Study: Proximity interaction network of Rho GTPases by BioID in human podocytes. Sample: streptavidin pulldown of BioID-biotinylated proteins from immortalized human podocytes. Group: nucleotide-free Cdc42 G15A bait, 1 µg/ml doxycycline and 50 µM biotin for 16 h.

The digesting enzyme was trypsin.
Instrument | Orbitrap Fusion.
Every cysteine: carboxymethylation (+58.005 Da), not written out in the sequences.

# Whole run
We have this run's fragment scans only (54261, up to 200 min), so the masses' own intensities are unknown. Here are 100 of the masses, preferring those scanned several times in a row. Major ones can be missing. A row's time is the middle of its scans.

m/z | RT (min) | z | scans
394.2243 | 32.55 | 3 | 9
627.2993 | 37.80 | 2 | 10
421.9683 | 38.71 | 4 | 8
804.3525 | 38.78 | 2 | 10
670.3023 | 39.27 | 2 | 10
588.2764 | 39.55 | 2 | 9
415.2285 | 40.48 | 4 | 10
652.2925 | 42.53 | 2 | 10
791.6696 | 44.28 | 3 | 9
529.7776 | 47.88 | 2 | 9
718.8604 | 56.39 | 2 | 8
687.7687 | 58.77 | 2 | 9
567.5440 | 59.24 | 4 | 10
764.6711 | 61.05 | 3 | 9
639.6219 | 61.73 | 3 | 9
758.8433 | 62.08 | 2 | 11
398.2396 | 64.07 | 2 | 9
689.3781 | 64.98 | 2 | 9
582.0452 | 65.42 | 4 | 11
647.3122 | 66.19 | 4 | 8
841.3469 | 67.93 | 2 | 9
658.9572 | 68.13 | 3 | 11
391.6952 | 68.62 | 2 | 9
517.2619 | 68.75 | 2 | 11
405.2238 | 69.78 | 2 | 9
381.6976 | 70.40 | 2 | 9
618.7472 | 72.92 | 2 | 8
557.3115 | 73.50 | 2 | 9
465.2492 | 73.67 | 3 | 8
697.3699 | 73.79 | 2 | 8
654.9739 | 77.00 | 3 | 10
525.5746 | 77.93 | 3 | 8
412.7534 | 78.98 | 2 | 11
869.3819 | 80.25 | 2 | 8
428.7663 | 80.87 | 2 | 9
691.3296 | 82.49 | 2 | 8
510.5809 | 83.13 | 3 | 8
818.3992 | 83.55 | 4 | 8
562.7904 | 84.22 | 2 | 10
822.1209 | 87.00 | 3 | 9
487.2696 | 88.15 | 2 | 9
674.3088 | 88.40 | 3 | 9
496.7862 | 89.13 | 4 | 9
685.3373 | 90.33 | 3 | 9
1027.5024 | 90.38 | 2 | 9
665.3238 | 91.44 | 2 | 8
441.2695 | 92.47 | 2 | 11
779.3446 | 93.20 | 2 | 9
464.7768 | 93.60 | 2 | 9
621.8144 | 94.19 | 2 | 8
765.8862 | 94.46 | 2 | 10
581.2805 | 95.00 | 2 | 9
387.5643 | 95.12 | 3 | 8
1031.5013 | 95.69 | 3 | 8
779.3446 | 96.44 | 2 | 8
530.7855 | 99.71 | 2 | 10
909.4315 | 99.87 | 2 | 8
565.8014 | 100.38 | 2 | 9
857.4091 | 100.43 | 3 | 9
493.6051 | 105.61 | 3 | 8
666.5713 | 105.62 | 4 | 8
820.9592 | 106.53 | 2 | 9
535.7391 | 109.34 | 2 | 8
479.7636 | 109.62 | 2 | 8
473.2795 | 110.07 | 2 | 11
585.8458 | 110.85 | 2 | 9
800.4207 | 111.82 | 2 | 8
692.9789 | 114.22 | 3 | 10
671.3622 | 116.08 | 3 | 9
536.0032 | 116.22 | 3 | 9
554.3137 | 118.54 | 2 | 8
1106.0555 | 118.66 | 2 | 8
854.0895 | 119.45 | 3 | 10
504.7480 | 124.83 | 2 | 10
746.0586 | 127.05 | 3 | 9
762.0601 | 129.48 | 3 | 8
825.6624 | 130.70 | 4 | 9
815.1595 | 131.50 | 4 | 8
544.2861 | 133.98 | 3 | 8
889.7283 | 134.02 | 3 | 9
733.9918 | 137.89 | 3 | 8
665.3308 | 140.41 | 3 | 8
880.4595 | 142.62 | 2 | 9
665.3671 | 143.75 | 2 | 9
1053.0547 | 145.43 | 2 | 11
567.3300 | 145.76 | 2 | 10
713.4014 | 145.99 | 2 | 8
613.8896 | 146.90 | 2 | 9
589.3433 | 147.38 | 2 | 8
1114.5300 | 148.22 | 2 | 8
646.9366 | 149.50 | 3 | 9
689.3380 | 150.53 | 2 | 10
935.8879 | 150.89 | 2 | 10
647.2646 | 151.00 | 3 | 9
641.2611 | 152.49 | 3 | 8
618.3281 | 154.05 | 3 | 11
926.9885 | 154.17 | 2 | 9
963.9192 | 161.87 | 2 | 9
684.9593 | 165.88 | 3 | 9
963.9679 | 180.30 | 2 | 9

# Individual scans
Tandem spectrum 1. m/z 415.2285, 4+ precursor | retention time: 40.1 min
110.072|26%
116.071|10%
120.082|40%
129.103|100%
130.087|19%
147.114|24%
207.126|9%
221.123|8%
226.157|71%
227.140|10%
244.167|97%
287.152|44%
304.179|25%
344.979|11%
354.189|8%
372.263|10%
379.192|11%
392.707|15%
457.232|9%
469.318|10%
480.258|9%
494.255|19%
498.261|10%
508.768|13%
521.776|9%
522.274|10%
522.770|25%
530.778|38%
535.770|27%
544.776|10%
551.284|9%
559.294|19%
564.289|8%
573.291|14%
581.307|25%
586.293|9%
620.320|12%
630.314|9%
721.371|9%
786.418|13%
Candidates, best first:
- FRHGFREGTTPKPK 99%
Marked peaks:
110.07 → imm. H
120.08 → imm. F
129.10 → y1-H2O
130.09 → y1-NH3
147.11 → y1
221.12 → b3^2+
226.16 → y2-H2O
227.14 → y2-NH3
244.17 → y2
287.15 → b2-NH3
304.18 → b2
372.26 → y3
392.71 → b6-NH3^2+
457.23 → b7-NH3^2+
469.32 → y4
494.26 → b8^2+
498.26 → b4
535.77 → b9-H2O^2+
544.78 → b9^2+
586.29 → b10-H2O^2+

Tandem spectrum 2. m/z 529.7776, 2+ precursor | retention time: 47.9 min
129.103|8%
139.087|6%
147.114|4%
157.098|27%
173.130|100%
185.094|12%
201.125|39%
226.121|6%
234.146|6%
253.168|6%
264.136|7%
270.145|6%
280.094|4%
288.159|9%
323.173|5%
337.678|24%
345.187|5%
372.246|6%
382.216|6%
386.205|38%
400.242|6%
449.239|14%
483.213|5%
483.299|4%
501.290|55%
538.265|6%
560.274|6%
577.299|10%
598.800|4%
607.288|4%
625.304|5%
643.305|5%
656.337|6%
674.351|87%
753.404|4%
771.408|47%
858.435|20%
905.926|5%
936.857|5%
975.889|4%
Candidates, best first:
- SLSPPQSQSK 99%
Marked peaks:
129.10 → y1-H2O
147.11 → y1
157.10 → int(SP-CO)
173.13 → a2
185.09 → int(SP)
201.13 → b2
226.12 → int(PQ)
234.15 → y2
270.15 → b3-H2O
288.16 → b3
323.17 → int(PPQ)
337.68 → y6^2+
386.21 → y7^2+
449.24 → y4
538.27 → int(PPQSQ)
560.27 → y5-NH3
577.30 → y5
656.34 → y6-H2O
674.35 → y6
753.40 → y7-H2O
771.41 → y7
858.44 → y8

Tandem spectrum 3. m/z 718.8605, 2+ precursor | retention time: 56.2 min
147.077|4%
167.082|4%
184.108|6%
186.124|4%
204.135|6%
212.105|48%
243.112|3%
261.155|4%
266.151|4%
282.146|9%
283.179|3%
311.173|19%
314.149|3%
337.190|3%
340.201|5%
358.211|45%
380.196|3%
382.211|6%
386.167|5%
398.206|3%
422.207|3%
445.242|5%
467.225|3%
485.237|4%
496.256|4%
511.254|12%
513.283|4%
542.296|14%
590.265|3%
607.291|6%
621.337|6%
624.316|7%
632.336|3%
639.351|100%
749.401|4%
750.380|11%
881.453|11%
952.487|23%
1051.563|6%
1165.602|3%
Candidates, best first:
- SSPNVANQPPSPGGK 99%
Marked peaks:
147.08 → a2
184.11 → int(PN-CO)
186.12 → y2-H2O
204.14 → y2
212.11 → int(PN)
243.11 → int(NQ)
261.16 → y3
282.15 → int(PPS)
311.17 → y7-H2O^2+
314.15 → int(ANQ)
340.20 → y4-H2O
358.21 → y4
382.21 → int(PNVA)
386.17 → b4
398.21 → int(SPNV)
445.24 → y5
467.23 → b5-H2O
485.24 → b5
496.26 → int(PNVAN)
542.30 → y6
621.34 → y7-H2O
624.32 → int(PNVANQ)
639.35 → y7
749.40 → y8-H2O
750.38 → y8-NH3
881.45 → y9
952.49 → y10
1051.56 → y11
1165.60 → y12

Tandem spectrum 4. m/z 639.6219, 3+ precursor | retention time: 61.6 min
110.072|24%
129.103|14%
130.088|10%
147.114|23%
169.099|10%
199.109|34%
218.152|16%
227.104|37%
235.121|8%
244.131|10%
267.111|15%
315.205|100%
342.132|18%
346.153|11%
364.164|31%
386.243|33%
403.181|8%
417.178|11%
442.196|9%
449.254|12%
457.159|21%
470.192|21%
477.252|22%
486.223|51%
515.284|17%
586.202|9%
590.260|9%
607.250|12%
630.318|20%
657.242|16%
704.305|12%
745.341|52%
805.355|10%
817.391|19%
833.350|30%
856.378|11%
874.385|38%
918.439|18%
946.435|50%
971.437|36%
Candidates, best first:
- LPEHPEGGEPEDDEAPAK 99%
Marked peaks:
110.07 → imm. H
129.10 → y1-H2O
130.09 → y1-NH3
147.11 → y1
169.10 → int(AP)
199.11 → int(PE-CO)
218.15 → y2
227.10 → int(PE)
235.12 → int(HP)
267.11 → int(EH)
315.21 → y3
342.13 → int(PED)
346.15 → int(PEH-H2O)
364.16 → int(PEH)
386.24 → y4
449.25 → a4
457.16 → int(PEDD)
470.19 → int(PEGGE)
477.25 → b4
486.22 → y9^2+
515.28 → y5
586.20 → int(PEDDE)
590.26 → int(PEHPE)
630.32 → y6
657.24 → int(PEDDEA)
745.34 → y7
817.39 → b8
856.38 → y8-H2O
874.39 → y8
918.44 → a9
946.44 → b9
971.44 → y9

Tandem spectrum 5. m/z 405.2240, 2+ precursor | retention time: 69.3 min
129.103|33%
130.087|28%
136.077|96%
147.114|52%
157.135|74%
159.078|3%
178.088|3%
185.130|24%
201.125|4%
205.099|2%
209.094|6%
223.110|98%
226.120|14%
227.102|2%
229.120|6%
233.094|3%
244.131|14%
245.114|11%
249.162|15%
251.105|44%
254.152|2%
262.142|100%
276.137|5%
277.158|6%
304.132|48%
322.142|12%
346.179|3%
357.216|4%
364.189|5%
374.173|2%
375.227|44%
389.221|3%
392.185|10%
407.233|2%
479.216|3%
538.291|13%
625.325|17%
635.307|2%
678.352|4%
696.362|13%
Candidates, best first:
- LASYLDK 99%
Marked peaks:
129.10 → y1-H2O
130.09 → y1-NH3
136.08 → imm. Y
147.11 → y1
157.14 → a2
159.08 → int(AS)
185.13 → b2
201.13 → int(LD-CO)
223.11 → int(SY-CO)
229.12 → int(LD)
233.09 → int(SY-H2O)
244.13 → y2-H2O
245.11 → y2-NH3
249.16 → int(YL-CO)
251.11 → int(SY)
254.15 → b3-H2O
262.14 → y2
277.16 → int(YL)
304.13 → int(ASY-H2O)
322.14 → int(ASY)
346.18 → int(SYL-H2O)
357.22 → y3-H2O
364.19 → int(SYL)
375.23 → y3
392.19 → int(YLD)
479.22 → int(SYLD)
538.29 → y4
625.33 → y5
678.35 → y6-H2O
696.36 → y6

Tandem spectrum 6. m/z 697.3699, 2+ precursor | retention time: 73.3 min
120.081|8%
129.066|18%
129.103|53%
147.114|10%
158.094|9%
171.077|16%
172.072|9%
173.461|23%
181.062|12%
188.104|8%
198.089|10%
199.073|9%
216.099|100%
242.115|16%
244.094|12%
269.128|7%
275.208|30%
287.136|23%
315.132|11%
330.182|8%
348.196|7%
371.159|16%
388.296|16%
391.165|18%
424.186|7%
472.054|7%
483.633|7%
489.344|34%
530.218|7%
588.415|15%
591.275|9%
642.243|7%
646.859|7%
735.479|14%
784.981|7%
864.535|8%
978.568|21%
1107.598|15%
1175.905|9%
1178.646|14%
Candidates, best first:
- TNAENEFVTIKK 99%
Marked peaks:
120.08 → imm. F
129.10 → y1-H2O
147.11 → y1
188.10 → a2
198.09 → b2-H2O
199.07 → b2-NH3
216.10 → b2
244.09 → int(EN)
269.13 → b3-H2O
275.21 → y2
287.14 → b3
315.13 → int(NAE)
330.18 → int(FVT-H2O)
348.20 → int(FVT)
388.30 → y3
391.17 → int(NEF)
489.34 → y4
530.22 → b5
588.42 → y5
642.24 → b6-NH3
646.86 → y11^2+
735.48 → y6
864.54 → y7
978.57 → y8
1107.60 → y9
1178.65 → y10

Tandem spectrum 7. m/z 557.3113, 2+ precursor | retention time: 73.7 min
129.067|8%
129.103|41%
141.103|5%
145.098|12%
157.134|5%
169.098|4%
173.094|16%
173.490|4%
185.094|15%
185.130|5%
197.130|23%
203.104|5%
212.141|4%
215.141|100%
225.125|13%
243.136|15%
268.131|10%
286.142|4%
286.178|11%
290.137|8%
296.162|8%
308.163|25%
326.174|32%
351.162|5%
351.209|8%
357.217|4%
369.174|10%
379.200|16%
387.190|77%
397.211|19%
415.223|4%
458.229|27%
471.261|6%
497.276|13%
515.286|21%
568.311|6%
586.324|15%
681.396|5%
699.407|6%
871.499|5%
Candidates, best first:
- LEAVGTGIEPK 60%
- other 40%
Marked peaks:
129.10 → y1-H2O
215.14 → a2
225.13 → b2-H2O
243.14 → b2
286.18 → a3
296.16 → b3-H2O
397.21 → int(GIEP)
871.50 → y9

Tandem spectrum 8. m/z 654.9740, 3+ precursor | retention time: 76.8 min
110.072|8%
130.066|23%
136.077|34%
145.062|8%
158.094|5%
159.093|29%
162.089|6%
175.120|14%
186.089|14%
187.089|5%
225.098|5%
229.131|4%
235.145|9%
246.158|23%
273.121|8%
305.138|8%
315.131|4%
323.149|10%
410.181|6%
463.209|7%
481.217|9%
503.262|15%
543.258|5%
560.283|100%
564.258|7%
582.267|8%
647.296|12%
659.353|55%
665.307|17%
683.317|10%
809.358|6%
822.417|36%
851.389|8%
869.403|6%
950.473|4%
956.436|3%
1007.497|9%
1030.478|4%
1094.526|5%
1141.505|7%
Candidates, best first:
- NAHSATTWSGQYVGGAEAR 99%
Marked peaks:
110.07 → imm. H
136.08 → imm. Y
145.06 → int(SG)
158.09 → a2
159.09 → imm. W
175.12 → y1
186.09 → b2
225.10 → int(HS)
229.13 → y2-NH3
246.16 → y2
273.12 → int(SGQ)
305.14 → b3-H2O
315.13 → int(GGAE)
323.15 → b3
410.18 → b4
463.21 → b5-H2O
481.22 → b5
503.26 → y5
543.26 → y6-NH3
560.28 → y6
564.26 → b6-H2O
582.27 → b6
659.35 → y7
665.31 → b7-H2O
683.32 → b7
822.42 → y8
851.39 → b8-H2O
869.40 → b8
950.47 → y9
956.44 → b9
1007.50 → y10
1094.53 → y11
1141.51 → b11

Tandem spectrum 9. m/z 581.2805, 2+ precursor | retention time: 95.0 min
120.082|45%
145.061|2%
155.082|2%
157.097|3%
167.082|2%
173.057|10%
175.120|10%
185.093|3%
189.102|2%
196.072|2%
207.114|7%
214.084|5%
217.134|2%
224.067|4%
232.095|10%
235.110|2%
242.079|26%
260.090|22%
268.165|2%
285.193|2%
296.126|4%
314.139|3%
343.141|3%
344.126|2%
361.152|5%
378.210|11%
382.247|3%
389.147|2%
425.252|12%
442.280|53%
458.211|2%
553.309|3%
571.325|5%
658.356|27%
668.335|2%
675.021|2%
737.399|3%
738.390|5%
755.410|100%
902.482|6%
Candidates, best first:
- DGSFPSEPGLR 99%
Marked peaks:
120.08 → imm. F
145.06 → a2
155.08 → int(PG)
157.10 → int(PS-CO)
167.08 → int(PS-H2O)
173.06 → b2
175.12 → y1
185.09 → int(PS)
207.11 → int(SF-CO)
232.10 → a3
235.11 → int(SF)
242.08 → b3-H2O
260.09 → b3
268.17 → int(PGL)
296.13 → int(PSE-H2O)
314.14 → int(PSE)
378.21 → y7^2+
389.15 → b4-H2O
425.25 → y4-NH3
442.28 → y4
553.31 → y5-H2O
571.33 → y5
658.36 → y6
737.40 → y7-H2O
738.39 → y7-NH3
755.41 → y7
902.48 → y8

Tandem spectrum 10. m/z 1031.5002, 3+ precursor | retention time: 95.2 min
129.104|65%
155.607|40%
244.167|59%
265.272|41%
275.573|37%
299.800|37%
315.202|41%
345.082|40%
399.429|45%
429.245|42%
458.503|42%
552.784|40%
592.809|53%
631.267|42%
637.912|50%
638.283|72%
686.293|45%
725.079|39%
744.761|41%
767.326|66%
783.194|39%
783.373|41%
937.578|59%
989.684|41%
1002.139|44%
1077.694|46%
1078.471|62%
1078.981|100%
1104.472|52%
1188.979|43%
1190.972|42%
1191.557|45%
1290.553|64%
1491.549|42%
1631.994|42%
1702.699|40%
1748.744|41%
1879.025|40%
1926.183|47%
Candidates, best first:
- SILKPSTPIPPQEGEEVGESSEEQDNAPK 60%
- other 40%
Marked peaks:
129.10 → y1-H2O
244.17 → y2
315.20 → y3
429.25 → y4
638.28 → int(PPQEGE)
783.37 → y7-H2O
937.58 → b9
1078.47 → y20^2+
1078.98 → y20^2+ M+1
1104.47 → y10
1290.55 → y12

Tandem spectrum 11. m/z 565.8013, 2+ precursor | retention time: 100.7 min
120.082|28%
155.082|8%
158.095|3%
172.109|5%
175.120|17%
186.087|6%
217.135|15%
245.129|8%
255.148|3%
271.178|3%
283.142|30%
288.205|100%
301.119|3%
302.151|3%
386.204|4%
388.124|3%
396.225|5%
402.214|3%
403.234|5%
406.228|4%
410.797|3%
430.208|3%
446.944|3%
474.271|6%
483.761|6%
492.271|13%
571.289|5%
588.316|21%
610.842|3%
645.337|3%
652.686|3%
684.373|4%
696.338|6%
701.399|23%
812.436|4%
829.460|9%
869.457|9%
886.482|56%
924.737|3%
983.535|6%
Candidates, best first:
- FPGQLNADLR 99%
Marked peaks:
120.08 → imm. F
155.08 → int(PG)
158.10 → y1-NH3
175.12 → y1
186.09 → int(GQ)
217.14 → a2
245.13 → b2
271.18 → y2-NH3
283.14 → int(PGQ)
288.21 → y2
301.12 → int(NAD)
302.15 → b3
386.20 → y3-NH3
396.23 → int(PGQL)
402.21 → a4
403.23 → y3
406.23 → y7-H2O^2+
430.21 → b4
474.27 → y4
483.76 → y9-NH3^2+
492.27 → y9^2+
571.29 → y5-NH3
588.32 → y5
684.37 → y6-NH3
701.40 → y6
812.44 → y7-NH3
829.46 → y7
869.46 → y8-NH3
886.48 → y8
983.54 → y9

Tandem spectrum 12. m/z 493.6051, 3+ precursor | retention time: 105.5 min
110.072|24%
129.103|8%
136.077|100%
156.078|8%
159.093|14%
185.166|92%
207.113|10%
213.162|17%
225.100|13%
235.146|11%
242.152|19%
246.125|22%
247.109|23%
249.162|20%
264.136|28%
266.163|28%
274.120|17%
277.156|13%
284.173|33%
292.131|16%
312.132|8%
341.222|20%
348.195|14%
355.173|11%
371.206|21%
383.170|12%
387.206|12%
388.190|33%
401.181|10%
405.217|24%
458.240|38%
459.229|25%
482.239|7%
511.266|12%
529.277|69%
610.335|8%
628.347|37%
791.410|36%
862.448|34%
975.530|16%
Candidates, best first:
- VIQYLAYVASSHK 99%
Marked peaks:
110.07 → imm. H
129.10 → y1-H2O
136.08 → imm. Y
185.17 → a2
213.16 → b2
225.10 → int(SH)
242.15 → int(IQ)
249.16 → int(YL-CO)
264.14 → int(QY-CO)
266.16 → y2-H2O
277.16 → int(YL)
284.17 → y2
292.13 → int(QY)
312.13 → int(SSH)
341.22 → b3
348.20 → int(YLA)
371.21 → y3
383.17 → int(ASSH)
387.21 → y7-H2O^2+
405.22 → int(IQY)
458.24 → y4
511.27 → y5-H2O
529.28 → y5
610.34 → y6-H2O
628.35 → y6
791.41 → y7
862.45 → y8
975.53 → y9

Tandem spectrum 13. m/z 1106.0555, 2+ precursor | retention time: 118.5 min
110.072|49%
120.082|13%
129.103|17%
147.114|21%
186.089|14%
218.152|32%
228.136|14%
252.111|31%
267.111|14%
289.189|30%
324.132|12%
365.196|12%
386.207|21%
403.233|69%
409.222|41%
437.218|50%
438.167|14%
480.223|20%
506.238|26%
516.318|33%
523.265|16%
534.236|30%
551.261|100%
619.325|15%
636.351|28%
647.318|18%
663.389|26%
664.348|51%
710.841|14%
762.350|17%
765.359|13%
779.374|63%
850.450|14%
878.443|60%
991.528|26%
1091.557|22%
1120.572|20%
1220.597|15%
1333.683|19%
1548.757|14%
Candidates, best first:
- LGEHNIDVLEGNEQFINAAK 99%
Marked peaks:
110.07 → imm. H
120.08 → imm. F
129.10 → y1-H2O
147.11 → y1
186.09 → int(NA)
218.15 → y2
228.14 → int(NI)
252.11 → int(HN)
267.11 → int(EH)
289.19 → y3
324.13 → int(GEH)
365.20 → int(HNI)
386.21 → y4-NH3
403.23 → y4
409.22 → a4
437.22 → b4
480.22 → int(HNID)
516.32 → y5
523.27 → a5
534.24 → b5-NH3
551.26 → b5
636.35 → a6
647.32 → b6-NH3
663.39 → y6
664.35 → b6
710.84 → b13^2+
762.35 → b7-NH3
779.37 → b7
850.45 → a8
878.44 → b8
991.53 → b9
1091.56 → y10
1120.57 → b10
1220.60 → y11
1333.68 → y12

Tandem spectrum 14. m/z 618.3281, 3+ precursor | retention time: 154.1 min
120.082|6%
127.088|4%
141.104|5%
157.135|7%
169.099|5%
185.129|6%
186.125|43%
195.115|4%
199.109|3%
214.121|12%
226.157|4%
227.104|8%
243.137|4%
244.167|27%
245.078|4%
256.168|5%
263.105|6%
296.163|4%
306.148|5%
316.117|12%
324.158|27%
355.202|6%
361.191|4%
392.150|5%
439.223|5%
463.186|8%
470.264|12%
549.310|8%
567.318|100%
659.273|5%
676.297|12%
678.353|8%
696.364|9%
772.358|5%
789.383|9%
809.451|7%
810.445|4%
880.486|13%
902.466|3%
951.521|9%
Candidates, best first:
- NVFDEAILAALEPPEPK 99%
Marked peaks:
120.08 → imm. F
157.14 → int(AI-CO)
185.13 → int(AI)
186.13 → a2
195.12 → int(PP)
199.11 → int(EP-CO)
214.12 → b2
226.16 → y2-H2O
227.10 → int(EP)
243.14 → int(LE)
244.17 → y2
245.08 → int(DE)
256.17 → int(LAA)
263.11 → int(FD)
306.15 → int(EPP-H2O)
316.12 → int(DEA)
324.16 → int(EPP)
355.20 → y3-H2O
361.19 → b3
392.15 → int(FDE)
463.19 → int(FDEA)
470.26 → y4
549.31 → y5-H2O
567.32 → y5
659.27 → b6-NH3
676.30 → b6
678.35 → y6-H2O
696.36 → y6
772.36 → b7-NH3
789.38 → b7
809.45 → y7
880.49 → y8
902.47 → b8
951.52 → y9

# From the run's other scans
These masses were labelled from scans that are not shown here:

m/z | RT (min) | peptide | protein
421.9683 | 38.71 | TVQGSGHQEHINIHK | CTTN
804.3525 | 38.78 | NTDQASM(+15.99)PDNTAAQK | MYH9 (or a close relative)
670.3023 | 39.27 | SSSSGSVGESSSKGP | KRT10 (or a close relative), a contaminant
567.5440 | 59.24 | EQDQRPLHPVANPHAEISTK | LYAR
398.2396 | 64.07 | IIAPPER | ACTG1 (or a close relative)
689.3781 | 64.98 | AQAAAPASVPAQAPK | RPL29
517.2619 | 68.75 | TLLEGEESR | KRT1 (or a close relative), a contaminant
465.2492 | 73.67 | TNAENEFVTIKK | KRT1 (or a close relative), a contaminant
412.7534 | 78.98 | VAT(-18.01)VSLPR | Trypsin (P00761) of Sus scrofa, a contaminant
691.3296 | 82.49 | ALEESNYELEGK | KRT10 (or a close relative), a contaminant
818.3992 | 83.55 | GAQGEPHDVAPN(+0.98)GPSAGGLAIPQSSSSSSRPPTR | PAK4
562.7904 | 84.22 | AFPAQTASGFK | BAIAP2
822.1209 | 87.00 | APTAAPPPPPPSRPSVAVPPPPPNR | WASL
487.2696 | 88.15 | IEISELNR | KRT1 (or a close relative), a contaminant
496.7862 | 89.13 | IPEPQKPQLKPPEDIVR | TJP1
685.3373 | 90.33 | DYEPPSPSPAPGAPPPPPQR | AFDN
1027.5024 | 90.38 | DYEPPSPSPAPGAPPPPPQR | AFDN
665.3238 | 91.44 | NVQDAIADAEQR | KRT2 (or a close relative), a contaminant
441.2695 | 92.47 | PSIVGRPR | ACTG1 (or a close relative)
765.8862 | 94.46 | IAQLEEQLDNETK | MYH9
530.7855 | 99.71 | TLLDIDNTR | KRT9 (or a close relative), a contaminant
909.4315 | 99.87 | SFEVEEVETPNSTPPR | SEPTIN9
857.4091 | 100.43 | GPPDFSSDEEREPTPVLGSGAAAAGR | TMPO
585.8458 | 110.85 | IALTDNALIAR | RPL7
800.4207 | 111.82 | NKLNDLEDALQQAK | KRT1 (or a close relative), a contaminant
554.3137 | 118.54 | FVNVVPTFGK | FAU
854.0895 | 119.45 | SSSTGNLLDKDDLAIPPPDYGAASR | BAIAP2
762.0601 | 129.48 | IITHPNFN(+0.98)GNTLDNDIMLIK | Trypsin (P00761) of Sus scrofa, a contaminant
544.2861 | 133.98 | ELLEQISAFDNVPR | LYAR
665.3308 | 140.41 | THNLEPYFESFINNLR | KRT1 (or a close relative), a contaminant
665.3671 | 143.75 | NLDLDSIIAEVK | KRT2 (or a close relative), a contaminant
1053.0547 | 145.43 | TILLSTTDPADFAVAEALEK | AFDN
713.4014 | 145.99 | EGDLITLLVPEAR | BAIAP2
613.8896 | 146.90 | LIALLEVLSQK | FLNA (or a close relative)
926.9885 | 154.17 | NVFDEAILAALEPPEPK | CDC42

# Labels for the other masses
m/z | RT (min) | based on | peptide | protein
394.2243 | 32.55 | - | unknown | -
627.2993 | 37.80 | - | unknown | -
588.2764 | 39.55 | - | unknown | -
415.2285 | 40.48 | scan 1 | FRHGFREGTTPKPK | RPL37
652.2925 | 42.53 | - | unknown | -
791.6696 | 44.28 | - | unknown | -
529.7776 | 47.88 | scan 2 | SLSPPQSQSK | BAIAP2
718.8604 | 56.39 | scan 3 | SSPNVANQPPSPGGK | AFDN
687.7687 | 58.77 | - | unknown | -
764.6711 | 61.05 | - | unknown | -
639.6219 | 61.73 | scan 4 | LPEHPEGGEPEDDEAPAK | LYAR
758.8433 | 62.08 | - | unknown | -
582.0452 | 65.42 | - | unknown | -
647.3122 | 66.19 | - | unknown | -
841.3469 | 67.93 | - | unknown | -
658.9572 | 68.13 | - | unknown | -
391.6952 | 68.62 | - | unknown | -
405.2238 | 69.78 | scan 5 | LASYLDK | KRT10 (or a close relative), a contaminant
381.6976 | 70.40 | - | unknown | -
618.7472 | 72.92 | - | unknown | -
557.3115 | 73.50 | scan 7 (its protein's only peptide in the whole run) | LEAVGTGIEPK (uncertain) | ZFP28, if the peptide is right (rests on one peptide)
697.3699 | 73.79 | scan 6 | TNAENEFVTIKK | KRT1 (or a close relative), a contaminant
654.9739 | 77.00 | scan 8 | NAHSATTWSGQYVGGAEAR | Streptavidin (P22629) of Streptomyces avidinii, a contaminant
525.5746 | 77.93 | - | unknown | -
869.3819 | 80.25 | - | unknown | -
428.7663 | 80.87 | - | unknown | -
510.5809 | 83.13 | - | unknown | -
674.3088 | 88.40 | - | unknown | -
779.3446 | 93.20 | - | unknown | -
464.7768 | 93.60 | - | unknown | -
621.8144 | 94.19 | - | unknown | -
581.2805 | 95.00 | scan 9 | DGSFPSEPGLR | CDC42EP1
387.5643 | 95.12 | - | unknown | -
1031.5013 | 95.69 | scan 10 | SILKPSTPIPPQEGEEVGESSEEQDNAPK (uncertain) | TJP2, if the peptide is right
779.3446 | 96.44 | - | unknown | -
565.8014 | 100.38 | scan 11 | FPGQLNADLR | TUBB (or a close relative)
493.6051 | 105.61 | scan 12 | VIQYLAYVASSHK | MYH9
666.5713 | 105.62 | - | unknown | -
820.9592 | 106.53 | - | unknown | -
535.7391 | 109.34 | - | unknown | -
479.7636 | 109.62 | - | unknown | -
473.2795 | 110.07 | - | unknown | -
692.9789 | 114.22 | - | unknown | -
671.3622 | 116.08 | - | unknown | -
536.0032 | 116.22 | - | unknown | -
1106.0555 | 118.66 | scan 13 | LGEHNIDVLEGNEQFINAAK | Trypsin (P00761) of Sus scrofa, a contaminant
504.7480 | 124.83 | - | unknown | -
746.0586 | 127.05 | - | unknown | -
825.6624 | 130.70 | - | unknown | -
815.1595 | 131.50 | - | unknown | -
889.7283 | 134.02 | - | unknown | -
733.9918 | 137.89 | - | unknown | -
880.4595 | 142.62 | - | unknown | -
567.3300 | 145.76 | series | likely a PEG-type polymer or detergent, in a series with steps of C2H4O | -
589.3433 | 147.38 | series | likely a PEG-type polymer or detergent, in a series with steps of C2H4O | -
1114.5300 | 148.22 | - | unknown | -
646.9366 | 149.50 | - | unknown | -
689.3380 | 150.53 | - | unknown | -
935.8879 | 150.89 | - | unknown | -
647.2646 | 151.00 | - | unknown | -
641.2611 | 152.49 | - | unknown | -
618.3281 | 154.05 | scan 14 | NVFDEAILAALEPPEPK | CDC42
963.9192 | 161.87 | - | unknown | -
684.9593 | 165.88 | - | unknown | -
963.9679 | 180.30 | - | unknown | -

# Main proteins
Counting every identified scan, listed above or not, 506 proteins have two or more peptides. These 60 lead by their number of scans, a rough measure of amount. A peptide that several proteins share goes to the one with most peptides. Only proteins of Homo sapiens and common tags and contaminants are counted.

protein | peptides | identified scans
Myosin-9 (MYH9, P35579) | 167 | 718
Neuroblast differentiation-associated protein AHNAK (AHNAK, Q09666) | 215 | 616
Keratin, type II cytoskeletal 1 (KRT1, P04264), a common contaminant | 68 | 445
Actin, cytoplasmic 2 (ACTG1, P63261) | 59 | 379
Plectin (PLEC, Q15149) | 166 | 337
Filamin-A (FLNA, P21333) | 106 | 305
Tight junction protein 1 (TJP1, Q07157) | 84 | 286
Keratin, type I cytoskeletal 10 (KRT10, P13645), a common contaminant | 48 | 277
Afadin (AFDN, P55196) | 71 | 263
Cell growth-regulating nucleolar protein (LYAR, Q9NX58) | 48 | 239
Trypsin (P00761, Sus scrofa), a common contaminant | 18 | 226
Vimentin (VIM, P08670) | 46 | 194
Keratin, type II cytoskeletal 2 epidermal (KRT2, P35908), a common contaminant | 37 | 145
Serine/threonine-protein kinase MRCK alpha (CDC42BPA, Q5VT25) | 58 | 139
Keratin, type I cytoskeletal 9 (KRT9, P35527), a common contaminant | 30 | 135
BAR/IMD domain-containing adapter protein 2 (BAIAP2, Q9UQB8) | 34 | 126
Spectrin beta chain, non-erythrocytic 1 (SPTBN1, Q01082) | 61 | 125
Ankycorbin (RAI14, Q9P0K7) | 47 | 118
Myosin-10 (MYH10, P35580) | 60 | 115
Septin-9 (SEPTIN9, Q9UHD8) | 34 | 107
Large ribosomal subunit protein uL30 (RPL7, P18124) | 27 | 106
Tight junction protein 2 (TJP2, Q9UDY2) | 44 | 104
Lamina-associated polypeptide 2, isoforms beta/gamma (TMPO, P42167) | 24 | 101
Band 4.1-like protein 3 (EPB41L3, Q9Y2J2) | 35 | 91
Alpha-actinin-4 (ACTN4, O43707) | 40 | 90
Band 4.1-like protein 2 (EPB41L2, O43491) | 35 | 86
Serine/threonine-protein kinase MRCK beta (CDC42BPB, Q9Y5S2) | 39 | 81
Bifunctional ligase/repressor BirA (birA, P06709, Escherichia coli), a common contaminant | 18 | 78
Talin-1 (TLN1, Q9Y490) | 43 | 77
Keratin, type II cytoskeletal 5 (KRT5, P13647), a common contaminant | 27 | 75
Annexin A2 (ANXA2, P07355) | 24 | 75
CD2-associated protein (CD2AP, Q9Y5K6) | 29 | 73
Serine/threonine-protein kinase PAK 2 (PAK2, Q13177) | 20 | 72
Streptavidin (P22629, Streptomyces avidinii), a common contaminant | 9 | 70
Keratin, type I cytoskeletal 14 (KRT14, P02533), a common contaminant | 20 | 67
Histone H1.4 (H1-4, P10412) | 19 | 67
Serine/threonine-protein kinase PAK 4 (PAK4, O96013) | 21 | 64
Large ribosomal subunit protein eL42 (RPL36A, P83881) | 16 | 62
Spectrin alpha chain, non-erythrocytic 1 (SPTAN1, Q13813) | 41 | 61
Nucleolar protein 56 (NOP56, O00567) | 25 | 61
Myosin phosphatase Rho-interacting protein (MPRIP, Q6WCQ1) | 29 | 60
Pyruvate carboxylase, mitochondrial (PC, P11498) | 25 | 58
Src substrate cortactin (CTTN, Q14247) | 23 | 58
Tubulin alpha-1A chain (TUBA1A, Q71U36) (or a close relative) | 16 | 57
Histone H1.5 (H1-5, P16401) | 13 | 57
Catenin delta-1 (CTNND1, O60716) | 27 | 54
Unconventional myosin-XVIIIa (MYO18A, Q92614) | 33 | 53
Ras GTPase-activating-like protein IQGAP1 (IQGAP1, P46940) | 31 | 52
Tubulin beta chain (TUBB, P07437) | 14 | 52
Septin-7 (SEPTIN7, Q16181) | 18 | 51
Partitioning defective 3 homolog (PARD3, Q8TEW0) | 26 | 50
Tropomyosin alpha-1 chain (TPM1, P09493) | 20 | 49
Epidermal growth factor receptor substrate 15-like 1 (EPS15L1, Q9UBC2) | 23 | 47
Cell division control protein 42 homolog (CDC42, P60953) | 9 | 47
Rho-associated protein kinase 1 (ROCK1, Q13464) | 27 | 43
Keratin, type II cytoskeletal 8 (KRT8, P05787) | 17 | 43
Keratin, type II cytoskeletal 1b (KRT77, Q7Z794), a common contaminant | 15 | 43
Coronin-1B (CORO1B, Q9BR76) | 15 | 41
Heat shock cognate 71 kDa protein (HSPA8, P11142) | 16 | 39
Cell surface glycoprotein MUC18 (MCAM, P43121) | 16 | 39